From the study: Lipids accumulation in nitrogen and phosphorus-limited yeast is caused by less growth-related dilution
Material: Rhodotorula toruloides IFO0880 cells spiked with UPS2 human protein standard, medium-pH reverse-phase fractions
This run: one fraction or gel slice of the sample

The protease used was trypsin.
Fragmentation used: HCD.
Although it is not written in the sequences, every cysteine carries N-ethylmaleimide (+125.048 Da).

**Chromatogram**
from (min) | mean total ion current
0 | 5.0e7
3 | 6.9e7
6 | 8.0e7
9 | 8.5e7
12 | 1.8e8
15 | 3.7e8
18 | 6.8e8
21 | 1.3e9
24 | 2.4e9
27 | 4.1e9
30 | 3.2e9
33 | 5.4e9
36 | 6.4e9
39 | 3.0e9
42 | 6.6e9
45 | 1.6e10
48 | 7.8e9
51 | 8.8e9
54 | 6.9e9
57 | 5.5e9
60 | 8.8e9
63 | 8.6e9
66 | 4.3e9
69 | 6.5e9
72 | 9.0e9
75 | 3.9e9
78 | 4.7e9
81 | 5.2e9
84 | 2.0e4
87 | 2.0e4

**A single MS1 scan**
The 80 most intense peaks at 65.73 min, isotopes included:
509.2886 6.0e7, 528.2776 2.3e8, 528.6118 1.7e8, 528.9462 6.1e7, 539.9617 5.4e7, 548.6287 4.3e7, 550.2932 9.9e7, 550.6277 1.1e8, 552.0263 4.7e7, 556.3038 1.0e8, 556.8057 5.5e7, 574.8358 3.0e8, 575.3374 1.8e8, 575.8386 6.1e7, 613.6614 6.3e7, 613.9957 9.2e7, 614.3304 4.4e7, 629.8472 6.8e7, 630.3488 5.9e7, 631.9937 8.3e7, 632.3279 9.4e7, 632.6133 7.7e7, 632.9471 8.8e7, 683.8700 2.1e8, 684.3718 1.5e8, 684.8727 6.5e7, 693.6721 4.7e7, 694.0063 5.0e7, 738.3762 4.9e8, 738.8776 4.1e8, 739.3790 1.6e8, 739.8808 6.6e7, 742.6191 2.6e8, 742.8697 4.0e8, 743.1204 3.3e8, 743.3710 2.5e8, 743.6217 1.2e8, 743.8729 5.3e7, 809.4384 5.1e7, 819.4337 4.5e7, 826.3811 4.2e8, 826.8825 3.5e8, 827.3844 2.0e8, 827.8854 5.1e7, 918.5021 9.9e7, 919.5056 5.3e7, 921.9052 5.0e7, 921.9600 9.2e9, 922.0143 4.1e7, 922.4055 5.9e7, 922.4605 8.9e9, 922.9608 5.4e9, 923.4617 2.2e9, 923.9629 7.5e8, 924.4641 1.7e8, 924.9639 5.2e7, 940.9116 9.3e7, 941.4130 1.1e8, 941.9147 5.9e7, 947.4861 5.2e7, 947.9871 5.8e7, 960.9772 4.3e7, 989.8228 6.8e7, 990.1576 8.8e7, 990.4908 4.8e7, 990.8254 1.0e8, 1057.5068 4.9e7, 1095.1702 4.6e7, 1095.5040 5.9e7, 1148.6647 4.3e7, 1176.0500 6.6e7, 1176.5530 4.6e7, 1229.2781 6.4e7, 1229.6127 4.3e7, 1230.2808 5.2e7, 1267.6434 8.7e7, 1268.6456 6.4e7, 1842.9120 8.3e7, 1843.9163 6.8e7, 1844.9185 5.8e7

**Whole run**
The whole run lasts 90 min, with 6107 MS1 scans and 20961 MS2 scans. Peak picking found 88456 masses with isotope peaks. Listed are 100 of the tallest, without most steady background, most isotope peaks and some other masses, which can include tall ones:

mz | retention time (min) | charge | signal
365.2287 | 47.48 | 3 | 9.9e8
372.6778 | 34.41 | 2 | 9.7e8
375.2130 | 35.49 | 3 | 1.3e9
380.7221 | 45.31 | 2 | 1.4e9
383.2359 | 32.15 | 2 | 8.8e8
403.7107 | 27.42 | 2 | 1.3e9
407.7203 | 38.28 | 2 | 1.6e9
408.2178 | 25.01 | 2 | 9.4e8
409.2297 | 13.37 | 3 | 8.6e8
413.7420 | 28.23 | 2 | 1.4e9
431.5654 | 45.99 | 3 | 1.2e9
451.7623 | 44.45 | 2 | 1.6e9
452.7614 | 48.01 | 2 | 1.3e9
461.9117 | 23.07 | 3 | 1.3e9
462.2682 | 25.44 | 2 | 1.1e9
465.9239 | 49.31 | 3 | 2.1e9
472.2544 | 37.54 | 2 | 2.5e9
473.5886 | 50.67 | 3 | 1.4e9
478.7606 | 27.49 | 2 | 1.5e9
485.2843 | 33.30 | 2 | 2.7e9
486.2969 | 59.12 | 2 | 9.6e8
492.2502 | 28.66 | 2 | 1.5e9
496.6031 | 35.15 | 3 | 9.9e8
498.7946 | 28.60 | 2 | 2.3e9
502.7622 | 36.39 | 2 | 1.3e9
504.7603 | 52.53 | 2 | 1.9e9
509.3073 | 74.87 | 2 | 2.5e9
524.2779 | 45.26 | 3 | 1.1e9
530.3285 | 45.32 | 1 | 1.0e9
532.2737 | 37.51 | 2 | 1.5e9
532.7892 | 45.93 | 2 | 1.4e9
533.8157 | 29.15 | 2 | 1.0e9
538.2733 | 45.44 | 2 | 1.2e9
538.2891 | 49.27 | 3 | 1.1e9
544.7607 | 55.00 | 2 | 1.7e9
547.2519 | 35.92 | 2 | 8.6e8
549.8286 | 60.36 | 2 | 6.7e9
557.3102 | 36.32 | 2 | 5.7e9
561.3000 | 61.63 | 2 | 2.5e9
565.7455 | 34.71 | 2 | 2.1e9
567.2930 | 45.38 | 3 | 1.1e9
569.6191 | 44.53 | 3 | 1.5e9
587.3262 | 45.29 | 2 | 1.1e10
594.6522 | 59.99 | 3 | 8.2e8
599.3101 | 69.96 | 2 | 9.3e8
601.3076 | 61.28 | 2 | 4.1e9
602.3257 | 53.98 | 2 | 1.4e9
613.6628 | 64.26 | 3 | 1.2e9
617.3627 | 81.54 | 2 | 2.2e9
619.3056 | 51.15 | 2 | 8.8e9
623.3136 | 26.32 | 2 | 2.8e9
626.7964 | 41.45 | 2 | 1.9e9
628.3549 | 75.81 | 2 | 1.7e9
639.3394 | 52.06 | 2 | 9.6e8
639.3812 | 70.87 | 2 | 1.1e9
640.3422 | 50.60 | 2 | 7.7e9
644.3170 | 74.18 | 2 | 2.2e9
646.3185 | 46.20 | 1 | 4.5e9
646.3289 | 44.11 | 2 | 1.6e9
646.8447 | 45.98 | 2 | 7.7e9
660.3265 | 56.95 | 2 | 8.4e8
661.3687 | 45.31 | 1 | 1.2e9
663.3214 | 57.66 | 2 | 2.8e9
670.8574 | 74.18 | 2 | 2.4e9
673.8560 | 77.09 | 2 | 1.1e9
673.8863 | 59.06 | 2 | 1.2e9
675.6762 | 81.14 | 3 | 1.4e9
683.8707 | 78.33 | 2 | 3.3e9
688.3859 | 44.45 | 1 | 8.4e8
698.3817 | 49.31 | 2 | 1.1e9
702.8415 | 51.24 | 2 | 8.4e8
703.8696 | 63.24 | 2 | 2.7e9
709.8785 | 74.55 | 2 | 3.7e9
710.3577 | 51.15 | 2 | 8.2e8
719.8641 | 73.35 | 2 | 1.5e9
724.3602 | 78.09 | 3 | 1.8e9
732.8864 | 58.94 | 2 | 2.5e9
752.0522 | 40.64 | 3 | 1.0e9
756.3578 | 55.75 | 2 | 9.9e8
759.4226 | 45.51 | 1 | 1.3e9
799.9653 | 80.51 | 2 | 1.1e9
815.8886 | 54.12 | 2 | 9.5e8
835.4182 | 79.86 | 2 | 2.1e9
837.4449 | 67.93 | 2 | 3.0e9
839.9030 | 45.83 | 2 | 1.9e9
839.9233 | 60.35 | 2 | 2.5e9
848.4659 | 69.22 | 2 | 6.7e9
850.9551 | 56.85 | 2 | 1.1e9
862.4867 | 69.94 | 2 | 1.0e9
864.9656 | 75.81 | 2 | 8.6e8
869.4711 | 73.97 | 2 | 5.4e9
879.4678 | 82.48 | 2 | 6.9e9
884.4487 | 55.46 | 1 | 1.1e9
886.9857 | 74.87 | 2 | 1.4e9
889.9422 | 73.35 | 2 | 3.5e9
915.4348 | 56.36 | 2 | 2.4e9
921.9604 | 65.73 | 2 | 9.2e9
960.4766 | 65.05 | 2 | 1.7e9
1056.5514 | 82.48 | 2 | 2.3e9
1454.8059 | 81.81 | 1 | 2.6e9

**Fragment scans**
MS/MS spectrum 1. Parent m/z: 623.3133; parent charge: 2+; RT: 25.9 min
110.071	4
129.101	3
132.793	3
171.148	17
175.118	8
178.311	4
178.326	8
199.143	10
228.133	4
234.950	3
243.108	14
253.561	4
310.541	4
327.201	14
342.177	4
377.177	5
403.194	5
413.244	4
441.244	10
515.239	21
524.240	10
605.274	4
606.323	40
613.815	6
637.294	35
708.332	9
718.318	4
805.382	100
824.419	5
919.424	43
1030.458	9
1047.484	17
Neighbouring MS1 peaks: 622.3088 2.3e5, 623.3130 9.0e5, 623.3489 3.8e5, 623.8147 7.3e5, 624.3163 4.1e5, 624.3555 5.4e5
Candidates, best first:
* VVQNPAPYSDR (0.99)
Ions assigned: y1 (175.12), y3 (377.18), y5 (637.29), y6 (708.33), y7 (805.38), y7++ (403.19), y8 (919.42), y9 (1047.48), y9++ (524.24), b2 (199.14), b3 (327.20), b4 (441.24), y9-NH3 (1030.46), y9-H2O++ (515.24), a2 (171.15), int. VQ (228.13), int. QN (243.11), int. VQN (342.18)

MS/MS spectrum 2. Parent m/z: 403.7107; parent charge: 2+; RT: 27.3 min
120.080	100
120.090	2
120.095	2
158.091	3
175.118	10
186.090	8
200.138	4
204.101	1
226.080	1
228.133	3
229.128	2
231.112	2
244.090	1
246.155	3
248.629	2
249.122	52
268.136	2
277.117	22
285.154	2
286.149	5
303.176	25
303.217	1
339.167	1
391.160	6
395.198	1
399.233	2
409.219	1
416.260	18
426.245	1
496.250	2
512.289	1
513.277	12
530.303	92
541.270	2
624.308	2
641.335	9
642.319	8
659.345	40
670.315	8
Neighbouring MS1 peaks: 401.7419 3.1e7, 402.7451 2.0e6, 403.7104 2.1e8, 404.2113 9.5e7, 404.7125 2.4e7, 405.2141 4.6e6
Candidates, best first:
* FENLGAR (0.99)
Ions assigned: y1 (175.12), y2 (246.16), y3 (303.18), y4 (416.26), y5 (530.30), y6 (659.35), b2 (277.12), b3 (391.16), y1-NH3 (158.09), y2-NH3 (229.13), y3-NH3 (286.15), y4-NH3 (399.23), y5-NH3 (513.28), y6-H2O (641.34), y6-NH3 (642.32), a2 (249.12), precursor-NH3++ (395.20), int. NL-CO (200.14), int. EN-H2O (226.08), int. NL (228.13), int. EN (244.09), int. NLG (285.15), Imm-F (120.08)

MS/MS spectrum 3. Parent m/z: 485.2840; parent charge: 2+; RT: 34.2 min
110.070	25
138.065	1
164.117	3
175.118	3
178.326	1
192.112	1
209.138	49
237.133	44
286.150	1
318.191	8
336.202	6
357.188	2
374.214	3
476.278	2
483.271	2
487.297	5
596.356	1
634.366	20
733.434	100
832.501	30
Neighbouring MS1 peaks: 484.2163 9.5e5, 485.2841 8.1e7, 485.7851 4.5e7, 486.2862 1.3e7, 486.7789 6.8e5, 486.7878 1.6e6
Candidates, best first:
* HVVFIAQR (0.99)
Ions assigned: y1 (175.12), y3 (374.21), y4 (487.30), y5 (634.37), y6 (733.43), y7 (832.50), b2 (237.13), b3 (336.20), b4 (483.27), b5 (596.36), y2-NH3 (286.15), y3-NH3 (357.19), b3-H2O (318.19), a2 (209.14), precursor-H2O++ (476.28), Imm-H (110.07)

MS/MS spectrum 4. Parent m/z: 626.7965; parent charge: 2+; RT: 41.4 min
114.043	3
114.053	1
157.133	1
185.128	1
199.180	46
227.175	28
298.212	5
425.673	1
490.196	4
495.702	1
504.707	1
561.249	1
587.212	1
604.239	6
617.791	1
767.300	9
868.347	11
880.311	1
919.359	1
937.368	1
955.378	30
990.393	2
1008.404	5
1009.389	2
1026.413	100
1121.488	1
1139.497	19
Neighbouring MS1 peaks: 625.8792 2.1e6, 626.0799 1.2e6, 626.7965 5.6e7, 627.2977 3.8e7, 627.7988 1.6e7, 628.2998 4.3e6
Candidates, best first:
* ILASTYNCDK (0.99)
Ions assigned: y3 (490.20), y4 (604.24), y5 (767.30), y6 (868.35), y7 (955.38), y8 (1026.41), y9 (1139.50), b2 (227.18), b3 (298.21), y4-NH3 (587.21), y6-H2O++ (425.67), y7-H2O (937.37), y8-H2O (1008.40), y8-NH3 (1009.39), y8-H2O++ (504.71), y9-H2O (1121.49), y9-H2O++ (561.25), a2 (199.18), precursor-H2O++ (617.79), int. LA-CO (157.13), int. LA (185.13)

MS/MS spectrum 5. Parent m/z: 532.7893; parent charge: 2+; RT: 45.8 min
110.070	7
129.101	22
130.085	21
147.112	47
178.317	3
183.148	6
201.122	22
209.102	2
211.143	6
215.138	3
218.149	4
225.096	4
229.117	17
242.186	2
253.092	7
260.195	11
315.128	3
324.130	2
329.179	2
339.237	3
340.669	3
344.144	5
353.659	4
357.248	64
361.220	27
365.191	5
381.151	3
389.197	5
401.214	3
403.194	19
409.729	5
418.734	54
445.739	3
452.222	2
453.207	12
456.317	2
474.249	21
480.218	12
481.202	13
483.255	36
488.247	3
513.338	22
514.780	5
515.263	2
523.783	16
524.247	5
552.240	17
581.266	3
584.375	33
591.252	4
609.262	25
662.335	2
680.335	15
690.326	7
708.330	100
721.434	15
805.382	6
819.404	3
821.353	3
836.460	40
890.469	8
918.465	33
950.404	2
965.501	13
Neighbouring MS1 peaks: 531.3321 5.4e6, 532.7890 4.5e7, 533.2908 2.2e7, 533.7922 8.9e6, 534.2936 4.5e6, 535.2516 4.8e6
Candidates, best first:
* VEDHAGVPLK (0.99)
Ions assigned: y1 (147.11), y2 (260.20), y3 (357.25), y4 (456.32), y5 (513.34), y6 (584.38), y7 (721.43), y7++ (361.22), y8 (836.46), y8++ (418.73), y9 (965.50), y9++ (483.26), b2 (229.12), b3 (344.14), b4 (481.20), b5 (552.24), b6 (609.26), b7 (708.33), b8 (805.38), b8++ (403.19), b9 (918.47), y1-H2O (129.10), y1-NH3 (130.09), y2-H2O (242.19), y3-H2O (339.24), y8-H2O++ (409.73), y9-H2O++ (474.25), b6-H2O (591.25), a2 (201.12), a4 (453.21), a5 (524.25), a6 (581.27), a7 (680.34), a9 (890.47), precursor-H2O++ (523.78), int. PL-CO (183.15), int. HA (209.10), int. PL (211.14), int. DH-CO (225.10), int. DH (253.09), int. DHA (324.13), int. HAGV (365.19), int. DHAG (381.15), Imm-H (110.07)

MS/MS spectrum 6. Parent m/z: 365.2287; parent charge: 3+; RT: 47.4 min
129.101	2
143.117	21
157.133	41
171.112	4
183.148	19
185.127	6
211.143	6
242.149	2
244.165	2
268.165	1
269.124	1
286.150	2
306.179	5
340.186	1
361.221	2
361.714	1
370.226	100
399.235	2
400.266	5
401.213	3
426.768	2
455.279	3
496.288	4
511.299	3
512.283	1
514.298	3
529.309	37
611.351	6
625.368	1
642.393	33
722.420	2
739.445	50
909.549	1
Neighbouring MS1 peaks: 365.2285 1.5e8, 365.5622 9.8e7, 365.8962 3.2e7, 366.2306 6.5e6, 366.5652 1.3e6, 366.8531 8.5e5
Candidates, best first:
* ALGLPIERPK (0.99)
Ions assigned: y2 (244.17), y3 (400.27), y4 (529.31), y5 (642.39), y6 (739.45), y6++ (370.23), y7++ (426.77), y8 (909.55), y8++ (455.28), b2 (185.13), b3 (242.15), y1-H2O (129.10), y4-H2O (511.30), y4-NH3 (512.28), y5-NH3 (625.37), y6-NH3 (722.42), y6-H2O++ (361.22), y6-NH3++ (361.71), a2 (157.13), int. LG-CO (143.12), int. LG (171.11), int. LP-CO (183.15), int. LP (211.14), int. GLP (268.17), int. ER (286.15), int. PIE (340.19), int. IER (399.24), int. PIER (496.29)

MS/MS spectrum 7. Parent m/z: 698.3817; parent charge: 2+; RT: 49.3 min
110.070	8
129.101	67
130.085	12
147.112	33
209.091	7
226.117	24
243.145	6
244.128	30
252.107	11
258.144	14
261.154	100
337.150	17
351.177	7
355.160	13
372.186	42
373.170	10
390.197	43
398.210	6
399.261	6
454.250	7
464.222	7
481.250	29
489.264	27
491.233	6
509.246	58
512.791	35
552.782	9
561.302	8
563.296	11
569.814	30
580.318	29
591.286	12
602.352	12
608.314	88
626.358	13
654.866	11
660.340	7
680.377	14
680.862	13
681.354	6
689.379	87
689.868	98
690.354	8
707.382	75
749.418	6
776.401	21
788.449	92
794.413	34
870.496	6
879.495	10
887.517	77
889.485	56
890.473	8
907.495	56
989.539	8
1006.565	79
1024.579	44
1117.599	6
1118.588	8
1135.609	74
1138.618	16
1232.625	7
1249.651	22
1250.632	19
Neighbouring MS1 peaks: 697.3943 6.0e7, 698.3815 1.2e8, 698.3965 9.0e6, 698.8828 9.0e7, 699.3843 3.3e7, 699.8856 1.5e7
Candidates, best first:
* SGLNHVVSLVENK (0.99)
Ions assigned: y1 (147.11), y2 (261.15), y3 (390.20), y4 (489.26), y5 (602.35), y6 (689.38), y7 (788.45), y8 (887.52), y9 (1024.58), y9++ (512.79), y10 (1138.62), y10++ (569.81), y11++ (626.36), y12++ (654.87), b3 (258.14), b4 (372.19), b5 (509.25), b6 (608.31), b7 (707.38), b8 (794.41), b9 (907.50), b9++ (454.25), b10 (1006.57), b11 (1135.61), b12 (1249.65), y1-H2O (129.10), y1-NH3 (130.09), y2-H2O (243.15), y2-NH3 (244.13), y3-NH3 (373.17), y8-NH3 (870.50), y10-NH3++ (561.30), b4-NH3 (355.16), b5-H2O (491.23), b6-NH3 (591.29), b7-NH3 (690.35), b8-H2O (776.40), b9-H2O (889.49), b9-NH3 (890.47), b10-NH3 (989.54), b11-H2O (1117.60), b11-NH3 (1118.59), b12-NH3 (1232.63), a5 (481.25), a6 (580.32), precursor-NH3++ (689.87), int. NH (252.11), int. NHV (351.18), int. VVSL (399.26), Imm-H (110.07)

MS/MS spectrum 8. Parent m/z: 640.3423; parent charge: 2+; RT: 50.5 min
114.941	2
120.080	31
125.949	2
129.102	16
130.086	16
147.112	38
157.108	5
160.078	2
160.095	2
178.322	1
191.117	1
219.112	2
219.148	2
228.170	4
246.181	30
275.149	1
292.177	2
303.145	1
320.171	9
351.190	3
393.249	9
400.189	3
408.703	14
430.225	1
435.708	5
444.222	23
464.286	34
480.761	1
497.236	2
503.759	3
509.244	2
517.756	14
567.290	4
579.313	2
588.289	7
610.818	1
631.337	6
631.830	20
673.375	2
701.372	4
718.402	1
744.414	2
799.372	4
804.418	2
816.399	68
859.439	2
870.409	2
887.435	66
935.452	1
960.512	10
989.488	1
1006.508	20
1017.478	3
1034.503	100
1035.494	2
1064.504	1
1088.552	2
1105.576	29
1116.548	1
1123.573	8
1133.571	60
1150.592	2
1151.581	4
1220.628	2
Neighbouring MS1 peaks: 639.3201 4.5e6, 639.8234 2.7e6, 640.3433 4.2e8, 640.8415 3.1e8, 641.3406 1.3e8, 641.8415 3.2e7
Candidates, best first:
* RYPGNLDAFVK (0.99)
Ions assigned: y1 (147.11), y2 (246.18), y3 (393.25), y4 (464.29), y5 (579.31), y9 (960.51), y9++ (480.76), y10 (1123.57), b2 (320.17), b5 (588.29), b6 (701.37), b6++ (351.19), b7 (816.40), b7++ (408.70), b8 (887.44), b8++ (444.22), b9 (1034.50), b9++ (517.76), b10 (1133.57), b10++ (567.29), y1-H2O (129.10), y1-NH3 (130.09), y2-H2O (228.17), y10-H2O (1105.58), b2-NH3 (303.15), b7-NH3 (799.37), b7-NH3++ (400.19), b8-NH3 (870.41), b8-NH3++ (435.71), b9-NH3 (1017.48), b9-NH3++ (509.24), b10-NH3 (1116.55), a2 (292.18), a6 (673.38), a8 (859.44), a9 (1006.51), precursor-H2O++ (631.34), precursor-NH3++ (631.83), int. AF-CO (191.12), int. AF (219.11), int. PGNLD (497.24), Imm-F (120.08)

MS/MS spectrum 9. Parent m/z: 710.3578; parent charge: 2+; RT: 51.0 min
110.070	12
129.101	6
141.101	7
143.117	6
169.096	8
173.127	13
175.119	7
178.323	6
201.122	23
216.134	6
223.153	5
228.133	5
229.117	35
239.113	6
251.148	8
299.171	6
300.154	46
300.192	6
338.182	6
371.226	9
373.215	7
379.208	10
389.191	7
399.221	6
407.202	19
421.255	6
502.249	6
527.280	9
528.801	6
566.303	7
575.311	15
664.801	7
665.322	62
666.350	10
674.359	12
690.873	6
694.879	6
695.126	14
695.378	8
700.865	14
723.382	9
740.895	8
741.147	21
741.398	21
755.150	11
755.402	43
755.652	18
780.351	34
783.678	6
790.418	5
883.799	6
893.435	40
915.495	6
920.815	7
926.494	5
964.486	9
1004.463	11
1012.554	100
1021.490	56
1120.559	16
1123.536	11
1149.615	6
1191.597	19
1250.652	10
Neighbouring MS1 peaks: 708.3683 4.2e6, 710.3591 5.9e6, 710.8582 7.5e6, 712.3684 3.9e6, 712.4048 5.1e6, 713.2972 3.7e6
Candidates, best first:
* VEAVQIDPTEYR (0.99)
Ions assigned: y1 (175.12), y2 (338.18), y5 (665.32), y6 (780.35), y7 (893.44), y8 (1021.49), y9 (1120.56), y10 (1191.60), b2 (229.12), b3 (300.15), b4 (399.22), b5 (527.28), y8-NH3 (1004.46), y8-H2O++ (502.25), a2 (201.12), a4 (371.23), int. VQ (228.13), int. AVQ (299.17)
Apparently also in the isolation window: APTHPELLWAQR, 2+, precursor 709.88. Ions: b2 (169.10), b4 (407.20), y8 (1012.55), y9 (1149.62), y10 (1250.65)

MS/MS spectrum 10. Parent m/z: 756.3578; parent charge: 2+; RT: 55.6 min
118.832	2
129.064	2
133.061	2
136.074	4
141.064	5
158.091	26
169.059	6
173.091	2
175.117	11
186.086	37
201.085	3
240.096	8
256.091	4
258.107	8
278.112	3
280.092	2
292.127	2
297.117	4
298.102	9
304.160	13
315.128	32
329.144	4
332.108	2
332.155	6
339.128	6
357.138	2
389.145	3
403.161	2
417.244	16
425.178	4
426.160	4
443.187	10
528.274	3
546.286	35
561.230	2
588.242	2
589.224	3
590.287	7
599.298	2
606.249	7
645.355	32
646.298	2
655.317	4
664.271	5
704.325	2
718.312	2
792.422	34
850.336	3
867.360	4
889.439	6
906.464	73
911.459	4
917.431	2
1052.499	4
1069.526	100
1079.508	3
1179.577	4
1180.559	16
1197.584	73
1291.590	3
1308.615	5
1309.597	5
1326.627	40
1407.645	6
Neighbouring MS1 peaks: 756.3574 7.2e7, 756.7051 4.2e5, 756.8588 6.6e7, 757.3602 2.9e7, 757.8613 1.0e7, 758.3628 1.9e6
Candidates, best first:
* NAEQYNFVEIER (0.99)
Ions assigned: y1 (175.12), y2 (304.16), y3 (417.24), y4 (546.29), y5 (645.36), y6 (792.42), y7 (906.46), y8 (1069.53), y9 (1197.58), y9++ (599.30), y10 (1326.63), b2 (186.09), b3 (315.13), b4 (443.19), b5 (606.25), b7 (867.36), y4-H2O (528.27), y7-NH3 (889.44), y8-NH3 (1052.50), y9-H2O (1179.58), y9-NH3 (1180.56), y9-H2O++ (590.29), y10-H2O (1308.62), y10-NH3 (1309.60), b2-NH3 (169.06), b3-H2O (297.12), b3-NH3 (298.10), b4-H2O (425.18), b4-NH3 (426.16), b5-H2O (588.24), b5-NH3 (589.22), b7-NH3 (850.34), a2 (158.09), int. AE-CO (173.09), int. AE (201.09), int. EQ-H2O (240.10), int. EQ (258.11), int. YN (278.11), int. QY (292.13), int. AEQ (329.14), Imm-Y (136.07)

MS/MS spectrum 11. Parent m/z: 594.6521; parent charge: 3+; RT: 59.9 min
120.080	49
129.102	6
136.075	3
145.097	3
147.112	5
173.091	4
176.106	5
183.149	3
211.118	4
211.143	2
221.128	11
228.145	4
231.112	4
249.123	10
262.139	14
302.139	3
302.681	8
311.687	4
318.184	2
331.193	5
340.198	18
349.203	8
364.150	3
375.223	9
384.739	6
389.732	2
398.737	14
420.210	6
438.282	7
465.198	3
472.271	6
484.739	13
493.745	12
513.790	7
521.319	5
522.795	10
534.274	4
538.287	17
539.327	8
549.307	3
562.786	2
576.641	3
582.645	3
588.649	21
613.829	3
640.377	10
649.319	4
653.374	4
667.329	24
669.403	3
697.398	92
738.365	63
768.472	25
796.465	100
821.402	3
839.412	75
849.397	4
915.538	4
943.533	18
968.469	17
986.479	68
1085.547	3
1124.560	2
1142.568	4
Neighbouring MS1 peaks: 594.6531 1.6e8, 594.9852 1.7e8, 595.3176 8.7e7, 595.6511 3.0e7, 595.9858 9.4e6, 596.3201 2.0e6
Candidates, best first:
* ARPITTGVFTAEYLDK (0.99)
Ions assigned: y1 (147.11), y2 (262.14), y3 (375.22), y4 (538.29), y5 (667.33), y6 (738.37), y7 (839.41), y7++ (420.21), y8 (986.48), y8++ (493.75), y9 (1085.55), y10 (1142.57), b2 (228.15), b4 (438.28), b5 (539.33), b6 (640.38), b7 (697.40), b7++ (349.20), b8 (796.47), b8++ (398.74), b9 (943.53), b9++ (472.27), b10++ (522.80), y1-H2O (129.10), y5-H2O (649.32), y7-H2O (821.40), y8-H2O (968.47), y8-H2O++ (484.74), y9-H2O++ (534.27), y10-H2O (1124.56), y10-H2O++ (562.79), b2-NH3 (211.12), b5-H2O (521.32), b6-H2O++ (311.69), b7-H2O++ (340.20), b8-H2O++ (389.73), b10-H2O++ (513.79), b11-H2O++ (549.31), b12-H2O++ (613.83), a7 (669.40), a8 (768.47), a9 (915.54), precursor-H2O+++ (588.65), int. TA-CO (145.10), int. TA (173.09), int. PI-CO (183.15), int. PI (211.14), int. FT-CO (221.13), int. FT-H2O (231.11), int. FT (249.12), int. AEY (364.15), int. TAEY (465.20), Imm-F (120.08), Imm-Y (136.08)

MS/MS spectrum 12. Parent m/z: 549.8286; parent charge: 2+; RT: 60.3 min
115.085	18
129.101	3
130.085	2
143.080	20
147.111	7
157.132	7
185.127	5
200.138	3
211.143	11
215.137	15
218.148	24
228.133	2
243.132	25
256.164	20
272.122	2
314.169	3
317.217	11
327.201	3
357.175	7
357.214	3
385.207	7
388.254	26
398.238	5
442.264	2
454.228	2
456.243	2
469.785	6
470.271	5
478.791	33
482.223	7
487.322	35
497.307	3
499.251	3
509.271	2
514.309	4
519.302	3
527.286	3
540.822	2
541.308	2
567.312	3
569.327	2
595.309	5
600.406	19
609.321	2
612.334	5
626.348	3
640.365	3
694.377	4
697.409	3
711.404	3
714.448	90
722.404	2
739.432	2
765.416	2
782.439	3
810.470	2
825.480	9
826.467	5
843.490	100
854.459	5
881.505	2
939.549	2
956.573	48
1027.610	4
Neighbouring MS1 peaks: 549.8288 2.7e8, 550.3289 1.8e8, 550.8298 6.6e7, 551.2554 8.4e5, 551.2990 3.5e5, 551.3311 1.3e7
Candidates, best first:
* AALENLVAVAK (0.99)
Ions assigned: y1 (147.11), y2 (218.15), y3 (317.22), y4 (388.25), y5 (487.32), y6 (600.41), y7 (714.45), y8 (843.49), y9 (956.57), y9++ (478.79), y10 (1027.61), y10++ (514.31), b2 (143.08), b3 (256.16), b4 (385.21), b5 (499.25), b6 (612.33), b7 (711.40), b8 (782.44), b9 (881.51), y1-H2O (129.10), y1-NH3 (130.09), y2-H2O (200.14), y8-H2O (825.48), y8-NH3 (826.47), y9-NH3 (939.55), y9-H2O++ (469.79), b5-NH3 (482.22), b6-NH3 (595.31), b7-NH3 (694.38), b8-NH3 (765.42), a2 (115.09), a4 (357.21), precursor-H2O++ (540.82), precursor-NH3++ (541.31), int. AL-CO (157.13), int. AL (185.13), int. LE-CO (215.14), int. NL (228.13), int. LE (243.13), int. ALE (314.17), int. NLV (327.20), int. LEN (357.18), int. NLVA (398.24), int. ENLV (456.24)

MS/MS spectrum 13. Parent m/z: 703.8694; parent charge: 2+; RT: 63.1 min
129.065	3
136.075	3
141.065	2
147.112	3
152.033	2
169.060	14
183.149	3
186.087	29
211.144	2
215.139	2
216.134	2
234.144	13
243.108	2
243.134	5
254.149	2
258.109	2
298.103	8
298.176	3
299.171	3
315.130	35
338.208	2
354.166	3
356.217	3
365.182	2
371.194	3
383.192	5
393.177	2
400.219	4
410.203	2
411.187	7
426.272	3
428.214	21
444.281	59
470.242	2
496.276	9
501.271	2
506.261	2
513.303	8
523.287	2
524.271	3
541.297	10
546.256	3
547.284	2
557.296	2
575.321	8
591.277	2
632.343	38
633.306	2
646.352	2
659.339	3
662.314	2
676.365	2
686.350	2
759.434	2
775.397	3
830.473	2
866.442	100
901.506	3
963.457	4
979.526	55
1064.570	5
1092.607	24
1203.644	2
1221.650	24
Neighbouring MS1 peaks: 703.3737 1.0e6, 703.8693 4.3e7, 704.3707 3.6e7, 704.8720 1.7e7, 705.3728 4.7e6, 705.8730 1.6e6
Candidates, best first:
* GQELLYAGMPISK (0.99)
Ions assigned: y1 (147.11), y2 (234.14), y4 (444.28), y5 (575.32), y6 (632.34), y8 (866.44), y9 (979.53), y10 (1092.61), y11 (1221.65), b2 (186.09), b3 (315.13), b4 (428.21), b5 (541.30), b7 (775.40), b9 (963.46), y2-H2O (216.13), y4-H2O (426.27), y11-H2O (1203.64), b2-NH3 (169.06), b3-NH3 (298.10), b4-H2O (410.20), b4-NH3 (411.19), b5-H2O (523.29), b5-NH3 (524.27), b6-H2O (686.35), a4 (400.22), a5 (513.30), int. AG (129.07), int. PI-CO (183.15), int. PI (211.14), int. EL-CO (215.14), int. EL (243.13), int. QE (258.11), int. PIS (298.18), int. ELL-H2O (338.21), int. ELL (356.22), int. QEL (371.19), Imm-Y (136.08)

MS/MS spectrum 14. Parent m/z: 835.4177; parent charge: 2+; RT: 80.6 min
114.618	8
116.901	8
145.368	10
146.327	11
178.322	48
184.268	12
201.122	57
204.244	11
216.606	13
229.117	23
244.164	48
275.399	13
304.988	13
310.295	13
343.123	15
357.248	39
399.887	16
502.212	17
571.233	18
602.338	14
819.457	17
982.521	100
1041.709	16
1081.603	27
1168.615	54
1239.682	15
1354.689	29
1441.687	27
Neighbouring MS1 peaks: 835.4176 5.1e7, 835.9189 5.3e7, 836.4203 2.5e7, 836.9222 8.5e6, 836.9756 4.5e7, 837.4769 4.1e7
Candidates, best first:
* DLSDASVYAEYVLPK (0.99)
Ions assigned: y2 (244.16), y3 (357.25), y7 (819.46), y8 (982.52), y10 (1168.62), y12 (1354.69), b2 (229.12), b5 (502.21), b6-H2O (571.23), a2 (201.12)

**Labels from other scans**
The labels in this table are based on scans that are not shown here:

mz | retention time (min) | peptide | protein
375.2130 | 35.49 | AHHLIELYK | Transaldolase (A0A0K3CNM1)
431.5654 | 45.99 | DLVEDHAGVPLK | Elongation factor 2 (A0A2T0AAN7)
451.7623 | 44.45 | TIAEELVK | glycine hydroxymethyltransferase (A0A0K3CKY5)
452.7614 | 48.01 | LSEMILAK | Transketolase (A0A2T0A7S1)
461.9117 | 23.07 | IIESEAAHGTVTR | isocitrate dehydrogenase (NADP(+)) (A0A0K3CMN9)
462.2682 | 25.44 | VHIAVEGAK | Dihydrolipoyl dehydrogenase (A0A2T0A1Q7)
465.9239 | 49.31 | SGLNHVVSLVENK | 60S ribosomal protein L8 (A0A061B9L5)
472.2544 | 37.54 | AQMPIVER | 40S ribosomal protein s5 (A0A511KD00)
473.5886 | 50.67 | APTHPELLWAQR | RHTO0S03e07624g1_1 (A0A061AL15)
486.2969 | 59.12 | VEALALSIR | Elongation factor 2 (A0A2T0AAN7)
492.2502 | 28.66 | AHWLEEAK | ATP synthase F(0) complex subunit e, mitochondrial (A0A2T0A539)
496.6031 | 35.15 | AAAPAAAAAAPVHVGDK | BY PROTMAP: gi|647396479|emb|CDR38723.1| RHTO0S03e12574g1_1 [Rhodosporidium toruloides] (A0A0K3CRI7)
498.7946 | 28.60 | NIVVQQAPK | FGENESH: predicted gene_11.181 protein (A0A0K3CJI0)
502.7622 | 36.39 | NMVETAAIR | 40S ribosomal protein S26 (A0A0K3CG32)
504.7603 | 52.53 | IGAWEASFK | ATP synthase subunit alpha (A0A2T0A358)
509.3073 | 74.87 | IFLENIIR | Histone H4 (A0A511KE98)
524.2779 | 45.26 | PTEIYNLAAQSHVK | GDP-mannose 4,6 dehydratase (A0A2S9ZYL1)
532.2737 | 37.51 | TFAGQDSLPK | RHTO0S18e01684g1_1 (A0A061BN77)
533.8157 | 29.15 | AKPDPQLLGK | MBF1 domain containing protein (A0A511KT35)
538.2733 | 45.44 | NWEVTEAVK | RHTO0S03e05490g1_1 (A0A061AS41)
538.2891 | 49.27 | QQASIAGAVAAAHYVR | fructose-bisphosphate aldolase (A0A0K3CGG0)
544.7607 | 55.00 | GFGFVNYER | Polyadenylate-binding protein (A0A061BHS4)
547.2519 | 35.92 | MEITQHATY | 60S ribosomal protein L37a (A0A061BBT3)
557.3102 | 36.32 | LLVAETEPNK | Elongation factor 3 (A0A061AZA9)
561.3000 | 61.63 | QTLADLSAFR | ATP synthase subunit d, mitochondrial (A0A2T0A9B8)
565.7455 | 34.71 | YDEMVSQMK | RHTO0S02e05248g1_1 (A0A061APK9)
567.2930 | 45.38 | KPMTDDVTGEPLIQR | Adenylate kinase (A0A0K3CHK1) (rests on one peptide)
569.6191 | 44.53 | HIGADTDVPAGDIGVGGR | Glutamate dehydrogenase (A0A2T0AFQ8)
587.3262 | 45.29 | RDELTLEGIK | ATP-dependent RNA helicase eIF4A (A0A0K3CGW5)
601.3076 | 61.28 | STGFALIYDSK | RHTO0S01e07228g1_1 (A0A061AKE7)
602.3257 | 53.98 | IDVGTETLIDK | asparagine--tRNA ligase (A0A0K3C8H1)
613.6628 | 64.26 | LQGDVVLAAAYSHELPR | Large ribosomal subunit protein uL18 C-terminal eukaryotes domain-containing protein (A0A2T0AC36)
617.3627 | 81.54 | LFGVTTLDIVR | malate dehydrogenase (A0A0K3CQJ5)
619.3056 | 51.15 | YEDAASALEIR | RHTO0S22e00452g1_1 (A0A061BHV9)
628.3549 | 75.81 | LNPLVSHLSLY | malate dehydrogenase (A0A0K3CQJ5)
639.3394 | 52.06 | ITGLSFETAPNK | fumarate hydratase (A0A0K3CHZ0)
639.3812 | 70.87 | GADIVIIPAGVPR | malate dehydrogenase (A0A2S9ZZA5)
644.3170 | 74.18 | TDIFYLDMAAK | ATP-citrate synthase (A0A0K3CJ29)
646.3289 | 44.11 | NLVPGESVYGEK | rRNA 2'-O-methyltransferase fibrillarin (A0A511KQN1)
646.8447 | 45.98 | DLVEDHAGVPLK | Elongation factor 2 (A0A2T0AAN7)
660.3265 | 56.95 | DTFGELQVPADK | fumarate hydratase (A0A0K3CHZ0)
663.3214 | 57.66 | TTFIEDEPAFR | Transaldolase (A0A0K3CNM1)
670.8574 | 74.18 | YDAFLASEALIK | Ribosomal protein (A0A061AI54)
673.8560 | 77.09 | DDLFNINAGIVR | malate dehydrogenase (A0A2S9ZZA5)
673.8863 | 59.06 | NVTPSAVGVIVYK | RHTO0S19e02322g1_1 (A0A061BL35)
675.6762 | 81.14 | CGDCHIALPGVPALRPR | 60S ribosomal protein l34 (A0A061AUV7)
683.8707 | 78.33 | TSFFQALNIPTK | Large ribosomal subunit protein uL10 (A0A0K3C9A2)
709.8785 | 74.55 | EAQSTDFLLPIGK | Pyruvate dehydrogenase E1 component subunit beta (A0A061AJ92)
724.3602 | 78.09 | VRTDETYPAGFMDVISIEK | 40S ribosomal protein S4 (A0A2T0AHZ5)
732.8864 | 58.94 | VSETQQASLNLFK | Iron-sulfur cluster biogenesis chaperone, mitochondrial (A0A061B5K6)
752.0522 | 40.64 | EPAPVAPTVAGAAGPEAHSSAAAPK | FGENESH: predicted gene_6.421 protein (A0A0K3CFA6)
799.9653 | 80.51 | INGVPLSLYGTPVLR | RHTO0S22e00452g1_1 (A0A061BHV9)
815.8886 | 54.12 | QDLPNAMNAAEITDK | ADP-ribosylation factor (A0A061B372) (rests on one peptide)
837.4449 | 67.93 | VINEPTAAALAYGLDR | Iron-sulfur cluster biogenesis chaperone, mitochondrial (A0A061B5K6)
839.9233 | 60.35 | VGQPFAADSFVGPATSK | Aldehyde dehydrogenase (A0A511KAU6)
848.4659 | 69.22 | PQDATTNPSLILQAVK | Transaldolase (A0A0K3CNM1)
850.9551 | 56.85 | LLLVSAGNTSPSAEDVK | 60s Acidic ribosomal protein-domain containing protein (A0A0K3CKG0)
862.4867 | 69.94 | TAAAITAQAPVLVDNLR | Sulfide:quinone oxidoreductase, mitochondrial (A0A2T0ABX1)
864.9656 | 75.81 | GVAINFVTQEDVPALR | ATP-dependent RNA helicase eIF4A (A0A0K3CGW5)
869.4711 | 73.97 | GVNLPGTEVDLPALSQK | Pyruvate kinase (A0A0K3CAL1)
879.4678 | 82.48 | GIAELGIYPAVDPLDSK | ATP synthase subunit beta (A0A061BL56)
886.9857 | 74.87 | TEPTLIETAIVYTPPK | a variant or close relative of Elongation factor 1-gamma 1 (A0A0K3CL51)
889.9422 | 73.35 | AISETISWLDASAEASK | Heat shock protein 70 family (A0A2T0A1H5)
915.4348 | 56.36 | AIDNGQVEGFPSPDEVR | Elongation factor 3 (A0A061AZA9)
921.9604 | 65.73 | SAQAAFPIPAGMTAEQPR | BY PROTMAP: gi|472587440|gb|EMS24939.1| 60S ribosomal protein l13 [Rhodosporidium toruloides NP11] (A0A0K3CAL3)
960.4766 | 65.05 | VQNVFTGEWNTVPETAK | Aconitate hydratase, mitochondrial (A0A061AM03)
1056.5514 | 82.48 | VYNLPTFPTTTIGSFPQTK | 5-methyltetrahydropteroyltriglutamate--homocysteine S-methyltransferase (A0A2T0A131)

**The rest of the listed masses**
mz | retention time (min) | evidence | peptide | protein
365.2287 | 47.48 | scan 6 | ALGLPIERPK | Citrate synthase (A0A061BRH6)
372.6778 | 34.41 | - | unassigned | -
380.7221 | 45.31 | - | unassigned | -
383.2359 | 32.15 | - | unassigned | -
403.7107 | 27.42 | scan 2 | FENLGAR | Chaperonin Cpn60/TCP-1 family (A0A511KHJ6)
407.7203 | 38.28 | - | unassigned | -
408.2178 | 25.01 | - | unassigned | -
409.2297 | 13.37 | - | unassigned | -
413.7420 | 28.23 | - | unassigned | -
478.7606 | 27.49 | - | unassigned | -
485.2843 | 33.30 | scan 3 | HVVFIAQR | 40S ribosomal protein S7 (A0A0K3CAA8)
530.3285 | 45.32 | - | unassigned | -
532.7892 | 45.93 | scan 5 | VEDHAGVPLK | Elongation factor 2 (A0A2T0AAN7)
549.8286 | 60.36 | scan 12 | AALENLVAVAK | 5-methyltetrahydropteroyltriglutamate--homocysteine S-methyltransferase (A0A2T0A131)
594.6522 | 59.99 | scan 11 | ARPITTGVFTAEYLDK | acetylglutamate kinase (A0A0K3CIA0)
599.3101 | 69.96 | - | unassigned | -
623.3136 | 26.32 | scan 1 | VVQNPAPYSDR | Isocitrate dehydrogenase [NAD] subunit 2, mitochondrial (G1APK3)
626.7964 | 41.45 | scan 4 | ILASTYNCDK | BY PROTMAP: gi|675378034|gb|KFM70936.1| Ubiquitin-60S ribosomal protein L40, partial [Stegodyphus mimosarum] (A0A0K3CTK7)
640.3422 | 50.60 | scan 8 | RYPGNLDAFVK | Elongation factor 3 (A0A061AZA9)
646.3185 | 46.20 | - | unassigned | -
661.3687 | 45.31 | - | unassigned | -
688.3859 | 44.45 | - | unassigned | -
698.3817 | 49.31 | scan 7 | SGLNHVVSLVENK | 60S ribosomal protein L8 (A0A061B9L5)
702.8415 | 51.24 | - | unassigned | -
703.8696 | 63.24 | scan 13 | GQELLYAGMPISK | ATP-citrate synthase (A0A0K3CJ29)
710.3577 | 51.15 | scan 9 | VEAVQIDPTEYR | Coatomer subunit alpha (A0A0K3CS52)
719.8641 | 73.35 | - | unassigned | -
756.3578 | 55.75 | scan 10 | NAEQYNFVEIER | dihydrolipoyllysine-residue succinyltransferase (A0A2T0AFC5)
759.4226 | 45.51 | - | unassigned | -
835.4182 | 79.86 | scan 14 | DLSDASVYAEYVLPK | 40S ribosomal protein S26 (A0A0K3CG32)
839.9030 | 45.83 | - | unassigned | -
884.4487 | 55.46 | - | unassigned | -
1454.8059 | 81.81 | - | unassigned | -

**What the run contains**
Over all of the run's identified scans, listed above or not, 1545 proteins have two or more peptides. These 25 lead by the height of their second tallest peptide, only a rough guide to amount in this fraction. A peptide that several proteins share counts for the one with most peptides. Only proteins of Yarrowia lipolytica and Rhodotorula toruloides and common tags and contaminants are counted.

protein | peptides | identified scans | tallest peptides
Elongation factor 3 (RHTO0S_07e00760g, A0A061AZA9) | 17 | 42 | 7.7e9 5.7e9 2.4e9
Transaldolase (FGENESH: predicted gene_12.96, A0A0K3CNM1) | 11 | 24 | 6.7e9 2.8e9 1.3e9
Iron-sulfur cluster biogenesis chaperone, mitochondrial (RHTO0S_10e00210g, A0A061B5K6) | 18 | 62 | 3.0e9 2.5e9 6.5e8
5-methyltetrahydropteroyltriglutamate--homocysteine S-methyltransferase (AAT19DRAFT_9825, A0A2T0A131) | 33 | 49 | 6.7e9 2.3e9 6.1e8
ATP-citrate synthase (FGENESH: predicted gene_11.31, A0A0K3CJ29) | 32 | 77 | 2.7e9 2.2e9 5.1e8
malate dehydrogenase (FGENESH: predicted gene_15.109, A0A0K3CQJ5) | 13 | 19 | 2.2e9 1.7e9 2.9e8
Elongation factor 2 (AAT19DRAFT_14093, A0A2T0AAN7) | 30 | 94 | 7.7e9 1.4e9 9.6e8
40S ribosomal protein S26 (FGENESH: predicted gene_6.258, A0A0K3CG32) | 2 | 20 | 2.1e9 1.3e9
RHTO0S19e02322g1_1 (FGENESH: predicted gene_13.216, A0A061BL35) | 5 | 13 | 2.9e9 1.2e9 2.1e7
RHTO0S22e00452g1_1 (RHTO0S_22e00452g, A0A061BHV9) | 7 | 18 | 8.8e9 1.1e9 6.6e8
malate dehydrogenase (AAT19DRAFT_10614, A0A2S9ZZA5) | 6 | 10 | 1.1e9 1.1e9 2.9e8
ATP-dependent RNA helicase eIF4A (FGENESH: predicted gene_4.63, A0A0K3CGW5) | 10 | 25 | 1.1e10 8.6e8 1.3e7
fumarate hydratase (FGENESH: predicted gene_5.217, A0A0K3CHZ0) | 8 | 10 | 9.6e8 8.4e8 7.8e7
Citrate synthase (RHTO0S_29e00408g, A0A061BRH6) | 13 | 28 | 9.9e8 8.2e8 6.6e8
40S ribosomal protein S7 (FGENESH: predicted gene_2.500, A0A0K3CAA8) | 6 | 19 | 2.7e9 6.9e8 4.7e7
rRNA 2'-O-methyltransferase fibrillarin (Rt10032_c24g6686, A0A511KQN1) | 11 | 15 | 1.6e9 6.2e8 1.2e8
60S ribosomal protein L8 (RHTO0S_09e06436g, A0A061B9L5) | 10 | 29 | 2.1e9 6.0e8 1.6e8
40S ribosomal protein S17 (AAT19DRAFT_13224, A0A2T0ADX7) | 10 | 19 | 6.3e8 5.9e8 3.6e8
Eukaryotic translation initiation factor 3 subunit C (NIP1, A0A2T0AEI7) | 9 | 12 | 7.5e8 5.6e8 4.9e7
non-chaperonin molecular chaperone ATPase (FGENESH: predicted gene_1.540, A0A0K3C4V2) | 8 | 15 | 7.9e8 5.5e8 5.9e7
arginine--tRNA ligase (FGENESH: predicted gene_12.5, A0A0K3CJX9) | 8 | 13 | 5.7e8 5.4e8 2.2e8
BY PROTMAP: gi|472582887|gb|EMS20549.1| Hmg20b-like protein [Rhodosporidium toruloides NP11] gi|647396784|emb|CDR39320.1| RHTO0S04e03884g1_1 [Rhodosporidium toruloides] (FGENESH: predicted gene_9.198, A0A0K3CP74) | 6 | 20 | 6.3e8 5.3e8 3.7e7
isocitrate dehydrogenase (NADP(+)) (FGENESH: predicted gene_15.66, A0A0K3CMN9) | 10 | 47 | 1.3e9 5.0e8 2.9e8
glycine hydroxymethyltransferase (FGENESH: predicted gene_10.321, A0A0K3CKY5) | 13 | 26 | 1.6e9 5.0e8 3.3e8
Amine oxidase domain-containing protein (AAT19DRAFT_10370, A0A2T0A0I1) | 5 | 12 | 5.6e8 4.7e8 1.2e8